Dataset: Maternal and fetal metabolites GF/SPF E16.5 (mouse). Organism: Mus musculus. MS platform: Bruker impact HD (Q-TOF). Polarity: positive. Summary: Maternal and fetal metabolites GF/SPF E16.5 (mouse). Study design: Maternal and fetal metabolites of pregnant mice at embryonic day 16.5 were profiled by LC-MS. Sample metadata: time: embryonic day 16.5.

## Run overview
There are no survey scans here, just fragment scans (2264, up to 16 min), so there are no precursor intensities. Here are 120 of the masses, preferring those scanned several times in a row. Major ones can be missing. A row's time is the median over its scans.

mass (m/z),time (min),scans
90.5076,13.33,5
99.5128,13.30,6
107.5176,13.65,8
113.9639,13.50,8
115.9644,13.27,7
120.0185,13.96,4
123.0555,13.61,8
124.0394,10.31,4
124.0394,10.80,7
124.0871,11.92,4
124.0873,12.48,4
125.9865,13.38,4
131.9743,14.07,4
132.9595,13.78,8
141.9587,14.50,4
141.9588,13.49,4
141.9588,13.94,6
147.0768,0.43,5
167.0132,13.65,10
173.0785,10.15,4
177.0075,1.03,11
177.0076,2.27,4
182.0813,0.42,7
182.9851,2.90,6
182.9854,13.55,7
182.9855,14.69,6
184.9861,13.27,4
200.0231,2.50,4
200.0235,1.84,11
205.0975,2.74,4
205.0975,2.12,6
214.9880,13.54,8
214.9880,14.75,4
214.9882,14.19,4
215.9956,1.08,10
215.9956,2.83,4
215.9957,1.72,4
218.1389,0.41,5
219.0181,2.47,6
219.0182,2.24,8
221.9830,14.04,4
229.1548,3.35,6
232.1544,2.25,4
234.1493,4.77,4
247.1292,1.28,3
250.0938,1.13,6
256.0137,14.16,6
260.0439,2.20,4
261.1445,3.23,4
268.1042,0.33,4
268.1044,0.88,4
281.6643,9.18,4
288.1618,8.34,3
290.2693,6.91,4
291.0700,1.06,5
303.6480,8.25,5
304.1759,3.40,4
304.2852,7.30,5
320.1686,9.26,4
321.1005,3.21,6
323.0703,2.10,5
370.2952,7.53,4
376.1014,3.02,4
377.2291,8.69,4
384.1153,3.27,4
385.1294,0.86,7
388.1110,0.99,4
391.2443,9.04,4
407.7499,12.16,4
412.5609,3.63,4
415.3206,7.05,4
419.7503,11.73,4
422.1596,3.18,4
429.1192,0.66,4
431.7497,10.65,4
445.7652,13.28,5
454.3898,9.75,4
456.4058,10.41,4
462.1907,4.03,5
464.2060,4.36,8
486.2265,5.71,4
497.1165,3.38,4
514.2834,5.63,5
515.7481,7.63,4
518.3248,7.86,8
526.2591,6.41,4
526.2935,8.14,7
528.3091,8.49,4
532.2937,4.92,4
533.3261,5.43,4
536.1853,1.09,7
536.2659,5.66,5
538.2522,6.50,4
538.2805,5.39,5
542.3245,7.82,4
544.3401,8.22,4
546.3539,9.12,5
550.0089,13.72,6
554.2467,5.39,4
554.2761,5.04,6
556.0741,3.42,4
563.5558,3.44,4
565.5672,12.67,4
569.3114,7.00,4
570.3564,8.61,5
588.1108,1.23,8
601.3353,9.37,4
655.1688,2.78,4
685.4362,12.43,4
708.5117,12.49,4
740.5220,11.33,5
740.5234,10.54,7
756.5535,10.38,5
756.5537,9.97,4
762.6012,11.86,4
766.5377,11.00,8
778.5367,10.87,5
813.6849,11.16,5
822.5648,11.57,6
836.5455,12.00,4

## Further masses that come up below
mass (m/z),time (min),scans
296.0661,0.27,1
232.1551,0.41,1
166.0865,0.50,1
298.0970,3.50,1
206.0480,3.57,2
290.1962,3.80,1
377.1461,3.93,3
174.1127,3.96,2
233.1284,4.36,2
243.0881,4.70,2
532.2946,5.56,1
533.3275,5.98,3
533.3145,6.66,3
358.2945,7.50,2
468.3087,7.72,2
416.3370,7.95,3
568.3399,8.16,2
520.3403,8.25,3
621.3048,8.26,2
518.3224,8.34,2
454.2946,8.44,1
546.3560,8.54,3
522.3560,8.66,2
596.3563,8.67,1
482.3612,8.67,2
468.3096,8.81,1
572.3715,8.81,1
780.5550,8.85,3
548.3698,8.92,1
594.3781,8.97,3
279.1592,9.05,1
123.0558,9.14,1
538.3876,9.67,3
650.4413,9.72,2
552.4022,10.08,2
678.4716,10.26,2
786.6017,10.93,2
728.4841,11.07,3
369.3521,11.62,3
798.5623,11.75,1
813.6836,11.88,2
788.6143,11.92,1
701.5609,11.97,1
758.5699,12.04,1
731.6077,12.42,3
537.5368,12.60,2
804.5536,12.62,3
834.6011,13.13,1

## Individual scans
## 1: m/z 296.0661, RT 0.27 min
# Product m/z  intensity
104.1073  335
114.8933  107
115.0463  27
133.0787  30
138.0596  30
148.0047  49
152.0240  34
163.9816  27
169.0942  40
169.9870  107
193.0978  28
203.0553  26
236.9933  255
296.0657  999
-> Likely Glycero-3-phosphocholine, C[N+](C)(C)CCOP(=O)([O-])OCC(O)CO (C8H20NO6P, [M+K]+). Class: Glycerophospholipids. This scan alone may not settle the call.
Ranked candidates for C8H20NO6P [M+K]+: Glycero-3-phosphocholine, C[N+](C)(C)CCOP(=O)([O-])OCC(O)CO, p=89% | other, p=11%
Annotated peaks: 296.0657 C8H20KNO6P+ precursor | 236.9933 C5H11KO6P+ (*CCOP(=O)([O-])OCC(O)CO) | 104.1073 C5H14NO+ choline

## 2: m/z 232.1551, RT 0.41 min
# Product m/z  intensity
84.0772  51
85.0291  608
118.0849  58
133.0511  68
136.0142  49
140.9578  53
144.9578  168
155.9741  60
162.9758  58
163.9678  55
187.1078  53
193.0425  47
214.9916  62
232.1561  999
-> Lipid: CAR 4:0 (C11H21NO4, [M+H]+). The spectrum gives chain length, not branching or attachment site.
Annotated peaks: 232.1561 C11H22NO4+ precursor | 85.0291 C4H5O2+

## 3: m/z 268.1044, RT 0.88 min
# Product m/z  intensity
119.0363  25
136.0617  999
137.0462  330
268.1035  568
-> Likely Adenosine, Nc1ncnc2c1ncn2C1OC(CO)C(O)C1O (C10H13N5O4, [M+H]+).
Ranked candidates for C10H13N5O4 [M+H]+: Adenosine, Nc1ncnc2c1ncn2C1OC(CO)C(O)C1O, p=84% | other, p=16%
Annotated peaks: 268.1035 C10H14N5O4+ precursor | 137.0462 C5H5N4O+ | 136.0617 C5H6N5+ protonated adenine

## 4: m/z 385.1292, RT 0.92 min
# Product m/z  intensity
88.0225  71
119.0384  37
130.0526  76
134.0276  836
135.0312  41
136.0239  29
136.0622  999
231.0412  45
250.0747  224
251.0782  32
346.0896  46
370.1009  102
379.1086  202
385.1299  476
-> Tentative: S-adenosylhomocysteine (C14H20N6O5S, [M+H]+), Nc1ncnc2c1ncn2C1OC(CSCCC(N)C(=O)O)C(O)C1O, or a close isomer.
Annotated peaks: 385.1299 C14H21N6O5S+ precursor | 136.0622 C5H6N5+ | 134.0276 C4H8NO2S+ | 88.0225 C3H6NS+

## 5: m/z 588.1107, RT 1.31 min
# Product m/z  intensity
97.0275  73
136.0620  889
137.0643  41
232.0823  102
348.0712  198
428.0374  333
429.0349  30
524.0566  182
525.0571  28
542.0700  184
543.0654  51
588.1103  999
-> [M+H]+ of C17H27N5O14P2; probably CCOC1OC(COP(=O)(O)OP(=O)(O)OCC2OC(n3cnc4c(N)ncnc43)C(O)C2O)C(O)C1O or a near isomer.
Annotated peaks: 588.1103 C17H28N5O14P2+ precursor | 542.0700 C15H22N5O13P2+ loss of C2H6O | 524.0566 C15H20N5O12P2+ | 136.0620 C5H6N5+

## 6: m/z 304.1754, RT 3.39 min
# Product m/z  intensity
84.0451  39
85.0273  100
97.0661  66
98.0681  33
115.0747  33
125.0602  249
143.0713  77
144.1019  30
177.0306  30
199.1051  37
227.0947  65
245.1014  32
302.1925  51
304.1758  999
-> acylcarnitine; CAR 7:1;O2; C14H25NO6; [M+H]+.
Annotated peaks: 304.1758 C14H26NO6+ precursor | 245.1014 C11H17O6+ loss of C3H9N | 144.1019 C7H14NO2+ | 125.0602 C7H9O2+ | 115.0747 C6H11O2+ | 84.0451 C4H6NO+

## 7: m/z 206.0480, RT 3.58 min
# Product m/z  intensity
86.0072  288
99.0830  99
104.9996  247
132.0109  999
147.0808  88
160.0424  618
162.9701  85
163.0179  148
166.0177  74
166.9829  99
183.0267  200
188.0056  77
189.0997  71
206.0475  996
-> [M+H]+ of C7H11NO4S; best candidate, uncertain: Telmesteine, CCOC(=O)N1CSCC1C(=O)O.
Ranked candidates for C7H11NO4S [M+H]+: Telmesteine, CCOC(=O)N1CSCC1C(=O)O, p=56% | 2-ethoxycarbonyl-1,3-thiazolidine-4-carboxylic acid, CCOC(=O)C1NC(C(=O)O)CS1, p=4% | other, p=40%
Annotated peaks: 206.0475 C7H12NO4S+ precursor | 166.0177 C4H8NO4S+ loss of C3H4 | 160.0424 C6H10NO2S+ loss of CH2O2 | 132.0109 C4H6NO2S+ loss of C3H6O2 | 104.9996 C3H5O2S+

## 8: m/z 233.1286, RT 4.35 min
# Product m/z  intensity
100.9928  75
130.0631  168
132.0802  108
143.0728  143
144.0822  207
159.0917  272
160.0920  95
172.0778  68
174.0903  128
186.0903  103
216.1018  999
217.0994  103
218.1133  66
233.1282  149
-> [M+H]+ of C13H16N2O2; best candidate, uncertain: Tryptophan ethyl ester, CCOC(=O)C(N)Cc1c[nH]c2ccccc12. This spectrum alone may not be enough to confirm it.
Ranked candidates for C13H16N2O2 [M+H]+: Tryptophan ethyl ester, CCOC(=O)C(N)Cc1c[nH]c2ccccc12, p=58% | other, p=42%
Annotated peaks: 233.1282 C13H17N2O2+ precursor | 216.1018 C13H14NO2+ loss of NH3 | 159.0917 C10H11N2+ loss of C3H6O2 | 143.0728 C10H9N+• | 132.0802 C9H10N+

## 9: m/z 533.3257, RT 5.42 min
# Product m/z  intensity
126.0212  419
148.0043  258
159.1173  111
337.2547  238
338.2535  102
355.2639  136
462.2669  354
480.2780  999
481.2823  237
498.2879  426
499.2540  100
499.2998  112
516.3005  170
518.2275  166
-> [M+NH4]+ of C26H45NO7S; a weak lead is taurohyocholic acid, CC(CCC(=O)NCCS(=O)(=O)O)C1CCC2C3C(O)C(O)C4CC(O)CCC4(C)C3CCC12C or something close to it. Class: Steroids and steroid derivatives.
Ranked candidates for C26H45NO7S [M+NH4]+: taurohyocholic acid, CC(CCC(=O)NCCS(=O)(=O)O)C1CCC2C3C(O)C(O)C4CC(O)CCC4(C)C3CCC12C, p=15% | other, p=85%
Annotated peaks: 516.3005 C26H46NO7S+ loss of NH3 | 498.2879 C26H44NO6S+ loss of H2O + NH3 | 480.2780 C26H42NO5S+ loss of 2 H2O + NH3 | 462.2669 C26H40NO4S+ | 355.2639 C24H35O2+ | 338.2535 C16H36NO6+ | 337.2547 C21H37OS+ | 159.1173 C12H15+

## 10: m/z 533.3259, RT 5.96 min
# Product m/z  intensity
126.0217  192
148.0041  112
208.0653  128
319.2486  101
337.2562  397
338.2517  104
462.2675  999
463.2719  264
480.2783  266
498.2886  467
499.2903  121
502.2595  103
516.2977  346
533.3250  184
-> Tentative: Taurocholic acid (C26H45NO7S, [M+NH4]+), CC(CCC(=O)NCCS(=O)(=O)O)C1CCC2C3C(O)CC4CC(O)CCC4(C)C3CC(O)C12C, or a close isomer.
Annotated peaks: 533.3250 C26H49N2O7S+ precursor | 516.2977 C26H46NO7S+ loss of NH3 | 498.2886 C26H44NO6S+ loss of H2O + NH3 | 480.2783 C26H42NO5S+ loss of 2 H2O + NH3 | 462.2675 C26H40NO4S+ | 338.2517 C20H36NOS+ | 337.2562 C21H37OS+ | 126.0217 C2H8NO3S+

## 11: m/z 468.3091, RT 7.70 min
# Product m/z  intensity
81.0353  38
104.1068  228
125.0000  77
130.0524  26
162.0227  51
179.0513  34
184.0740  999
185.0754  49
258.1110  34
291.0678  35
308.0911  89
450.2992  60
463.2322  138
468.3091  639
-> [M+H]+ of LPC 14:0, C22H46NO7P (rule-based lipid annotation).
Annotated peaks: 468.3091 C22H47NO7P+ precursor | 450.2992 C22H45NO6P+ loss of H2O | 184.0740 C5H15NO4P+ | 125.0000 C2H6O4P+ | 104.1068 C5H14NO+

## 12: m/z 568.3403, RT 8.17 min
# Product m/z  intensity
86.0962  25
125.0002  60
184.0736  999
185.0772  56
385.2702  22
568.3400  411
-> Lipid LPC 22:6 (C30H50NO7P, [M+H]+), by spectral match. The chain is known only by its carbons and double bonds.
Annotated peaks: 568.3400 C30H51NO7P+ precursor | 184.0736 C5H15NO4P+ | 125.0002 C2H6O4P+ | 86.0962 C5H12N+

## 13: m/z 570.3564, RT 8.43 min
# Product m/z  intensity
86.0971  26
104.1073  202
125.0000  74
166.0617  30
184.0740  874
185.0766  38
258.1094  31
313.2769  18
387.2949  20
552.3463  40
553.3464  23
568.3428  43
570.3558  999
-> LPC 22:5, C30H52NO7P, [M+H]+; lysophosphatidylcholine by its class-specific fragments.
Annotated peaks: 570.3558 C30H53NO7P+ precursor | 552.3463 C30H51NO6P+ loss of H2O | 184.0740 C5H15NO4P+ | 125.0000 C2H6O4P+ | 104.1073 C5H14NO+

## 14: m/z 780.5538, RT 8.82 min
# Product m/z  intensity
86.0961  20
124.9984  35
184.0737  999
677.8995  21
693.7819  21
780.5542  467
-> Lipid: PC 36:5 (C44H78NO8P, [M+H]+). Only the total of carbons and double bonds is known.
Annotated peaks: 780.5542 C44H79NO8P+ precursor | 184.0737 C5H15NO4P+

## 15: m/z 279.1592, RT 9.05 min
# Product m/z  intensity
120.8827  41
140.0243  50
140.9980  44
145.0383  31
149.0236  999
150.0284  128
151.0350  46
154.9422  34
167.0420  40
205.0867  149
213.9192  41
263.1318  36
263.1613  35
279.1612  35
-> [M+H]+ of C16H22O4; a weak lead is Dibutyl phthalate, CCCCOC(=O)c1ccccc1C(=O)OCCCC or something close to it.
Ranked candidates for C16H22O4 [M+H]+: Dibutyl phthalate, CCCCOC(=O)c1ccccc1C(=O)OCCCC, p=36% | Butyl isobutyl phthalate, CCCCOC(=O)c1ccccc1C(=O)OCC(C)C, p=13% | Diisobutyl phthalate, CC(C)COC(=O)c1ccccc1C(=O)OCC(C)C, p=9% | Octyl hydrogen phthalate, CCCCCCCCOC(=O)c1ccccc1C(=O)O, p=5% | other, p=37%
Annotated peaks: 279.1612 C16H23O4+ precursor | 205.0867 C12H13O3+ loss of C4H10O | 149.0236 C8H5O3+

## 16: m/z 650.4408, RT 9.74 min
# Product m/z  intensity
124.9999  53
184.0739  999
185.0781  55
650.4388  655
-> A weak lead: PC 25:1;O, C33H64NO9P, [M+H]+.
Annotated peaks: 650.4388 C33H65NO9P+ precursor | 184.0739 C5H15NO4P+ | 124.9999 C2H6O4P+

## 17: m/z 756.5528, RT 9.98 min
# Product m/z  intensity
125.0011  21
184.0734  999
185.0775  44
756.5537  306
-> PC 34:3, C42H78NO8P, [M+H]+; phosphatidylcholine by its class-specific fragments.
Annotated peaks: 756.5537 C42H79NO8P+ precursor | 184.0734 C5H15NO4P+

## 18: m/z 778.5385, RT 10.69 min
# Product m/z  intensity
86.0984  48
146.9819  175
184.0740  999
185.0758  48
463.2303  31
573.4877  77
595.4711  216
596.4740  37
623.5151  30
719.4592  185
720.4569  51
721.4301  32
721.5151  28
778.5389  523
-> Lipid PC 36:6 (C44H76NO8P, [M+H]+); chains and positions are not fixed.
Annotated peaks: 778.5389 C44H77NO8P+ precursor | 720.4569 C40H67NO8P+ loss of C4H10 | 573.4877 C37H65O4+ | 184.0740 C5H15NO4P+

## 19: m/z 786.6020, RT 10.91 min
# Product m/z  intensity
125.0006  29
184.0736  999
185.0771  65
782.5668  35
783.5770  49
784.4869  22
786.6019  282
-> [M+H]+ of PC 36:2, C44H84NO8P (rule-based lipid annotation). Sum composition; the individual chains are not resolved.
Annotated peaks: 786.6019 C44H85NO8P+ precursor | 184.0736 C5H15NO4P+

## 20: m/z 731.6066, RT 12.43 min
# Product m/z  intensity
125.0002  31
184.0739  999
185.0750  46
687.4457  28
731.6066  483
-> sphingomyelin; SM 36:1;O2; C41H83N2O6P; [M+H]+.
Annotated peaks: 731.6066 C41H84N2O6P+ precursor | 184.0739 C5H15NO4P+

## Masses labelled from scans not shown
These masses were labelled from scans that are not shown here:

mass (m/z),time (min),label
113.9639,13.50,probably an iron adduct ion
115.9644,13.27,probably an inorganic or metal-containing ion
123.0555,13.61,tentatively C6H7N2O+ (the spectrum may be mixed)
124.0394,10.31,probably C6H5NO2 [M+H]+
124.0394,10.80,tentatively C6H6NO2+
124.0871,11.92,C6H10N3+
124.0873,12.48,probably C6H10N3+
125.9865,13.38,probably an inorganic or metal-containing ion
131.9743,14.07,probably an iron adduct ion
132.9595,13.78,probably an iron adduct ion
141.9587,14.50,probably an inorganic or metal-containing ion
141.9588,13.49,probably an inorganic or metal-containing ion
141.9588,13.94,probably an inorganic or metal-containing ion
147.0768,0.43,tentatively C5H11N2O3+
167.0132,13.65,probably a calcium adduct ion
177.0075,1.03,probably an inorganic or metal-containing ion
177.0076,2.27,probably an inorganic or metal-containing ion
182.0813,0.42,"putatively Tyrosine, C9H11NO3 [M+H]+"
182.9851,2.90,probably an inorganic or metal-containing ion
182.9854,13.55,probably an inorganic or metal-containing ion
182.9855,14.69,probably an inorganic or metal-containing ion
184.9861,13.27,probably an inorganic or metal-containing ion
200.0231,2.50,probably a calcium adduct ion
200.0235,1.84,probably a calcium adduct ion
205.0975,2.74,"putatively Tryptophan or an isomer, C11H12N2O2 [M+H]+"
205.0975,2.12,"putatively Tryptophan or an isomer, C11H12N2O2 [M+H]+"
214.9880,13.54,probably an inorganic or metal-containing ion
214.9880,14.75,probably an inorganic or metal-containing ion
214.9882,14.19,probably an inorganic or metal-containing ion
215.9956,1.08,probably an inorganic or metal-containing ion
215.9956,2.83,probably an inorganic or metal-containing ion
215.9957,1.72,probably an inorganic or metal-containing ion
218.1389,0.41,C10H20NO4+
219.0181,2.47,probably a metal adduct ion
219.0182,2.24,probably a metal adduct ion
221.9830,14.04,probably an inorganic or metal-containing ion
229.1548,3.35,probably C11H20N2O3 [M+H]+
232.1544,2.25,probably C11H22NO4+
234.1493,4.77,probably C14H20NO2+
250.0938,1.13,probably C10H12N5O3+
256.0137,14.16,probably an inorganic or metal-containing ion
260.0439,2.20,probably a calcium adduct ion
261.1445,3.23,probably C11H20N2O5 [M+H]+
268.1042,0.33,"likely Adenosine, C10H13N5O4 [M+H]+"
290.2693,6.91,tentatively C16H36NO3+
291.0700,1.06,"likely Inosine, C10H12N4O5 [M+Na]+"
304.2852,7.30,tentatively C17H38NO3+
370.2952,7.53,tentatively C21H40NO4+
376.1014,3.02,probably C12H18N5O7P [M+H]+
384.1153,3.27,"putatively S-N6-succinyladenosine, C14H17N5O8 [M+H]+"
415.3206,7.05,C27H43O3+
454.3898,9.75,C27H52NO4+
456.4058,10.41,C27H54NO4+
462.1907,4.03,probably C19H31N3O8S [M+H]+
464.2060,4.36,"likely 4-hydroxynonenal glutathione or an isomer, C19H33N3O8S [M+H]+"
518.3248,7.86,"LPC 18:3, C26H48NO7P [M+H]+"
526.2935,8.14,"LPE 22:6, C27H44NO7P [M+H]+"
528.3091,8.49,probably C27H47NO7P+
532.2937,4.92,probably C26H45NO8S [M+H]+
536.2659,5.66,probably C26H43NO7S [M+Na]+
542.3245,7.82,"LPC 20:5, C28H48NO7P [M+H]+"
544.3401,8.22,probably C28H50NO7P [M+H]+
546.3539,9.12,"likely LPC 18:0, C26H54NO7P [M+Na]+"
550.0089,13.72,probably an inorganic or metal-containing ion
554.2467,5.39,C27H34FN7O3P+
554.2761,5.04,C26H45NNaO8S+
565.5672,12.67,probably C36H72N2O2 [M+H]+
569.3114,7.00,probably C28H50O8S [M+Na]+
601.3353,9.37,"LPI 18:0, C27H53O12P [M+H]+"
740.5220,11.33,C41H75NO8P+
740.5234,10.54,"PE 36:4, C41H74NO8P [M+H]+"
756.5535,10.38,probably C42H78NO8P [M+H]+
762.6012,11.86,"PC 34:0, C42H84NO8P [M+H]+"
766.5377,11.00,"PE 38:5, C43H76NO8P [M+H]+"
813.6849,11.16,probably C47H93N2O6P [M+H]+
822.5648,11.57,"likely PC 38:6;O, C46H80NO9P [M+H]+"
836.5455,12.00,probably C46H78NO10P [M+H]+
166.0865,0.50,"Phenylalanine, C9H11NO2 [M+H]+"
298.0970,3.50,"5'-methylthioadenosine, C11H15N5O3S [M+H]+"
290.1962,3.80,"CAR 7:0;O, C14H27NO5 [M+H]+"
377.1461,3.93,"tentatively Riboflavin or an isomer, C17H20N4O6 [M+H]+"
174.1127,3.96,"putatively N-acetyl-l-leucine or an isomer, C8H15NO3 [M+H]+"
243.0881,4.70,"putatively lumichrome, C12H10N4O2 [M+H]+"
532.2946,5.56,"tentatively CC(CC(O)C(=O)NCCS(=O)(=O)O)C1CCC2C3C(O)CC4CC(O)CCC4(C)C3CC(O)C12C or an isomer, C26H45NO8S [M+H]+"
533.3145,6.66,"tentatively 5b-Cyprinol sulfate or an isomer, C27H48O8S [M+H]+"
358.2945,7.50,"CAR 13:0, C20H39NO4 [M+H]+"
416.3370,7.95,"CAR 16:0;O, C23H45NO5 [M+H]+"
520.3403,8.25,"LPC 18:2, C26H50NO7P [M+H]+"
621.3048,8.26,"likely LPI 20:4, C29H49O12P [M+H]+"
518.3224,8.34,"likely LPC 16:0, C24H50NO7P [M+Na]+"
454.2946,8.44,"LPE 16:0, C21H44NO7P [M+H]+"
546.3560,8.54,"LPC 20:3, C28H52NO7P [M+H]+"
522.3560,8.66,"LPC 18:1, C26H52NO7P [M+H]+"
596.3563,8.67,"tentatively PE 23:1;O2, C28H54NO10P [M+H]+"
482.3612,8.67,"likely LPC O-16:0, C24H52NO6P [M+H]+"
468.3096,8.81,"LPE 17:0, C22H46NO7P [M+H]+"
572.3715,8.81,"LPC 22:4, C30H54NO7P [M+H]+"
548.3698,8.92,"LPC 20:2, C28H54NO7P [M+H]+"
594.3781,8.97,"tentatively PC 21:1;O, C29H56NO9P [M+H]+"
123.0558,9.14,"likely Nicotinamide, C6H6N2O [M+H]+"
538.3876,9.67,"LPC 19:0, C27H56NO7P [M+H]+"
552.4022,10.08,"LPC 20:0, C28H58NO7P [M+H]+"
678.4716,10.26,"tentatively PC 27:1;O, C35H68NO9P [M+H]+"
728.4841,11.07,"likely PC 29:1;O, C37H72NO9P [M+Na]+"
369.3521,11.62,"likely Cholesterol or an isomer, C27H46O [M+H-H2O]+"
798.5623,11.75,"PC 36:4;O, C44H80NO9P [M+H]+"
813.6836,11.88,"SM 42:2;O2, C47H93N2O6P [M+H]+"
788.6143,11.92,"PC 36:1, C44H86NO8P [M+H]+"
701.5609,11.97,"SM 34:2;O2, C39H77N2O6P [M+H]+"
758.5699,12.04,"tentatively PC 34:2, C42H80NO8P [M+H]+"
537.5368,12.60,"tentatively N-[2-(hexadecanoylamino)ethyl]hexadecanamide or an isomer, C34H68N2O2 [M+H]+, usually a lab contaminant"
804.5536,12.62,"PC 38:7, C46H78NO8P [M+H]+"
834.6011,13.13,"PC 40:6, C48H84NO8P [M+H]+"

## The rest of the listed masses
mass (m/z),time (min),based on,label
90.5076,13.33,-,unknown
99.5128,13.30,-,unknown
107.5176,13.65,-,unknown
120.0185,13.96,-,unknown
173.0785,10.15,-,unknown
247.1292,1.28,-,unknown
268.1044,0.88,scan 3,"likely Adenosine, C10H13N5O4 [M+H]+"
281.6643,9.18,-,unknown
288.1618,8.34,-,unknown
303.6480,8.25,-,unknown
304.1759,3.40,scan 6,"CAR 7:1;O2, C14H25NO6 [M+H]+"
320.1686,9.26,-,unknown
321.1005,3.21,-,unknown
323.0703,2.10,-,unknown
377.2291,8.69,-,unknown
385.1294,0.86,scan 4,"tentatively S-adenosylhomocysteine or an isomer, C14H20N6O5S [M+H]+"
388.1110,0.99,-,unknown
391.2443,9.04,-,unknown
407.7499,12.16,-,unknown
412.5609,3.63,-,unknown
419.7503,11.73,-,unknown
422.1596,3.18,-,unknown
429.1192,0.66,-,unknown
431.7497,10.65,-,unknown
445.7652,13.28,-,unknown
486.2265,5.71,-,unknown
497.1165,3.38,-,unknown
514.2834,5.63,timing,probably [M+H-H2O]+ of the molecule that gives 532.2946 (C26H45NO8S)
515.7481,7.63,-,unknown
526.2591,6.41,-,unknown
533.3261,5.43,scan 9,"tentatively taurohyocholic acid or an isomer, C26H45NO7S [M+NH4]+"
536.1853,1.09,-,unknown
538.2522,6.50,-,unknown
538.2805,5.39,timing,probably [M+Na]+ of the molecule that gives 533.3261 (tentatively taurohyocholic acid or an isomer)
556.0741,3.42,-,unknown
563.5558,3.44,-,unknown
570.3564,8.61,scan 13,"LPC 22:5, C30H52NO7P [M+H]+"
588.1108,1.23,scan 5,"likely CCOC1OC(COP(=O)(O)OP(=O)(O)OCC2OC(n3cnc4c(N)ncnc43)C(O)C2O)C(O)C1O or an isomer, C17H27N5O14P2 [M+H]+"
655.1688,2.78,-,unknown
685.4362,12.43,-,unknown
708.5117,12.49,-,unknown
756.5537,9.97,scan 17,"PC 34:3, C42H78NO8P [M+H]+"
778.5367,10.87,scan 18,"PC 36:6, C44H76NO8P [M+H]+"
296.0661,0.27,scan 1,"likely Glycero-3-phosphocholine, C8H20NO6P [M+K]+"
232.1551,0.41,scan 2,"CAR 4:0, C11H21NO4 [M+H]+"
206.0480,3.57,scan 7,"tentatively Telmesteine, C7H11NO4S [M+H]+"
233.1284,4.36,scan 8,"tentatively Tryptophan ethyl ester, C13H16N2O2 [M+H]+"
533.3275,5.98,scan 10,"tentatively Taurocholic acid or an isomer, C26H45NO7S [M+NH4]+"
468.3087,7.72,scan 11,"LPC 14:0, C22H46NO7P [M+H]+"
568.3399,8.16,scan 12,"putatively LPC 22:6, C30H50NO7P [M+H]+"
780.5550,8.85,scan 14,"PC 36:5, C44H78NO8P [M+H]+"
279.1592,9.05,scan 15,"tentatively Dibutyl phthalate or an isomer, C16H22O4 [M+H]+, usually a lab contaminant"
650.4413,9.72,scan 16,"tentatively PC 25:1;O, C33H64NO9P [M+H]+"
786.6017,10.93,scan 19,"PC 36:2, C44H84NO8P [M+H]+"
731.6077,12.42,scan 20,"SM 36:1;O2, C41H83N2O6P [M+H]+"

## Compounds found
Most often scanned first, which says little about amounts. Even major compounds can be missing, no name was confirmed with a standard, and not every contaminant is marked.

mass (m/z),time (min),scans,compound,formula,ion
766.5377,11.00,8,PE 38:5,C43H76NO8P,[M+H]+
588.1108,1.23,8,likely CCOC1OC(COP(=O)(O)OP(=O)(O)OCC2OC(n3cnc4c(N)ncnc43)C(O)C2O)C(O)C1O or an isomer,C17H27N5O14P2,[M+H]+
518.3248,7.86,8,LPC 18:3,C26H48NO7P,[M+H]+
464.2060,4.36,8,likely 4-hydroxynonenal glutathione or an isomer,C19H33N3O8S,[M+H]+
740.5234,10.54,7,PE 36:4,C41H74NO8P,[M+H]+
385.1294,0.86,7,tentatively S-adenosylhomocysteine or an isomer,C14H20N6O5S,[M+H]+
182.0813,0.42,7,putatively Tyrosine,C9H11NO3,[M+H]+
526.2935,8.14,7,LPE 22:6,C27H44NO7P,[M+H]+
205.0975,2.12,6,putatively Tryptophan or an isomer,C11H12N2O2,[M+H]+
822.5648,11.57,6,likely PC 38:6;O,C46H80NO9P,[M+H]+
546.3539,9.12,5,likely LPC 18:0,C26H54NO7P,[M+Na]+
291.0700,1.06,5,likely Inosine,C10H12N4O5,[M+Na]+
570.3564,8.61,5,LPC 22:5,C30H52NO7P,[M+H]+
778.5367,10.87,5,PC 36:6,C44H76NO8P,[M+H]+
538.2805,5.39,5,tentatively taurohyocholic acid or an isomer,C26H45NO7S,probably [M+Na]+
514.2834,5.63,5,tentatively CC(CC(O)C(=O)NCCS(=O)(=O)O)C1CCC2C3C(O)CC4CC(O)CCC4(C)C3CC(O)C12C or an isomer,C26H45NO8S,probably [M+H-H2O]+
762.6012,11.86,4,PC 34:0,C42H84NO8P,[M+H]+
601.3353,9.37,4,LPI 18:0,C27H53O12P,[M+H]+
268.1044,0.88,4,likely Adenosine,C10H13N5O4,[M+H]+
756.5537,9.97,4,PC 34:3,C42H78NO8P,[M+H]+
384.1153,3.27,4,putatively S-N6-succinyladenosine,C14H17N5O8,[M+H]+
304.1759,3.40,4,CAR 7:1;O2,C14H25NO6,[M+H]+
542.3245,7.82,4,LPC 20:5,C28H48NO7P,[M+H]+
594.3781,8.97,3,tentatively PC 21:1;O,C29H56NO9P,[M+H]+
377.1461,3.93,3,tentatively Riboflavin or an isomer,C17H20N4O6,[M+H]+
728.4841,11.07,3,likely PC 29:1;O,C37H72NO9P,[M+Na]+
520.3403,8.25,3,LPC 18:2,C26H50NO7P,[M+H]+
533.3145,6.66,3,tentatively 5b-Cyprinol sulfate or an isomer,C27H48O8S,[M+H]+
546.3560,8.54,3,LPC 20:3,C28H52NO7P,[M+H]+
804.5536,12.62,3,PC 38:7,C46H78NO8P,[M+H]+
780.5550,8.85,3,PC 36:5,C44H78NO8P,[M+H]+
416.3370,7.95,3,CAR 16:0;O,C23H45NO5,[M+H]+
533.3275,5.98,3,tentatively Taurocholic acid or an isomer,C26H45NO7S,[M+NH4]+
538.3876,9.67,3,LPC 19:0,C27H56NO7P,[M+H]+
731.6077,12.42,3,SM 36:1;O2,C41H83N2O6P,[M+H]+
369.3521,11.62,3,likely Cholesterol or an isomer,C27H46O,[M+H-H2O]+
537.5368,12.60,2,"tentatively N-[2-(hexadecanoylamino)ethyl]hexadecanamide or an isomer, usually a lab contaminant",C34H68N2O2,[M+H]+
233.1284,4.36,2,tentatively Tryptophan ethyl ester,C13H16N2O2,[M+H]+
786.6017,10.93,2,PC 36:2,C44H84NO8P,[M+H]+
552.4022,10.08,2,LPC 20:0,C28H58NO7P,[M+H]+
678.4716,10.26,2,tentatively PC 27:1;O,C35H68NO9P,[M+H]+
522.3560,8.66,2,LPC 18:1,C26H52NO7P,[M+H]+
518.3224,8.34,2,likely LPC 16:0,C24H50NO7P,[M+Na]+
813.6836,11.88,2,SM 42:2;O2,C47H93N2O6P,[M+H]+
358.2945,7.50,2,CAR 13:0,C20H39NO4,[M+H]+
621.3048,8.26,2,likely LPI 20:4,C29H49O12P,[M+H]+
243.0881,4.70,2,putatively lumichrome,C12H10N4O2,[M+H]+
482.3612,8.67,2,likely LPC O-16:0,C24H52NO6P,[M+H]+
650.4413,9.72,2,tentatively PC 25:1;O,C33H64NO9P,[M+H]+
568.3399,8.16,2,putatively LPC 22:6,C30H50NO7P,[M+H]+
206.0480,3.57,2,tentatively Telmesteine,C7H11NO4S,[M+H]+
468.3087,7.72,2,LPC 14:0,C22H46NO7P,[M+H]+
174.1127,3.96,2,putatively N-acetyl-l-leucine or an isomer,C8H15NO3,[M+H]+
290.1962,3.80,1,CAR 7:0;O,C14H27NO5,[M+H]+
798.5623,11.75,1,PC 36:4;O,C44H80NO9P,[M+H]+
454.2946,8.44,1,LPE 16:0,C21H44NO7P,[M+H]+
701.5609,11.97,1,SM 34:2;O2,C39H77N2O6P,[M+H]+
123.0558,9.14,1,likely Nicotinamide,C6H6N2O,[M+H]+
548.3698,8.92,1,LPC 20:2,C28H54NO7P,[M+H]+
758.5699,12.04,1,tentatively PC 34:2,C42H80NO8P,[M+H]+
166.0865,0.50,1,Phenylalanine,C9H11NO2,[M+H]+
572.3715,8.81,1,LPC 22:4,C30H54NO7P,[M+H]+
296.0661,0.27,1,likely Glycero-3-phosphocholine,C8H20NO6P,[M+K]+
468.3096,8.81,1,LPE 17:0,C22H46NO7P,[M+H]+
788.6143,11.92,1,PC 36:1,C44H86NO8P,[M+H]+
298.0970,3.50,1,5'-methylthioadenosine,C11H15N5O3S,[M+H]+
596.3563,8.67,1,tentatively PE 23:1;O2,C28H54NO10P,[M+H]+
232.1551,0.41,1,CAR 4:0,C11H21NO4,[M+H]+
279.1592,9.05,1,"tentatively Dibutyl phthalate or an isomer, usually a lab contaminant",C16H22O4,[M+H]+
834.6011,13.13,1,PC 40:6,C48H84NO8P,[M+H]+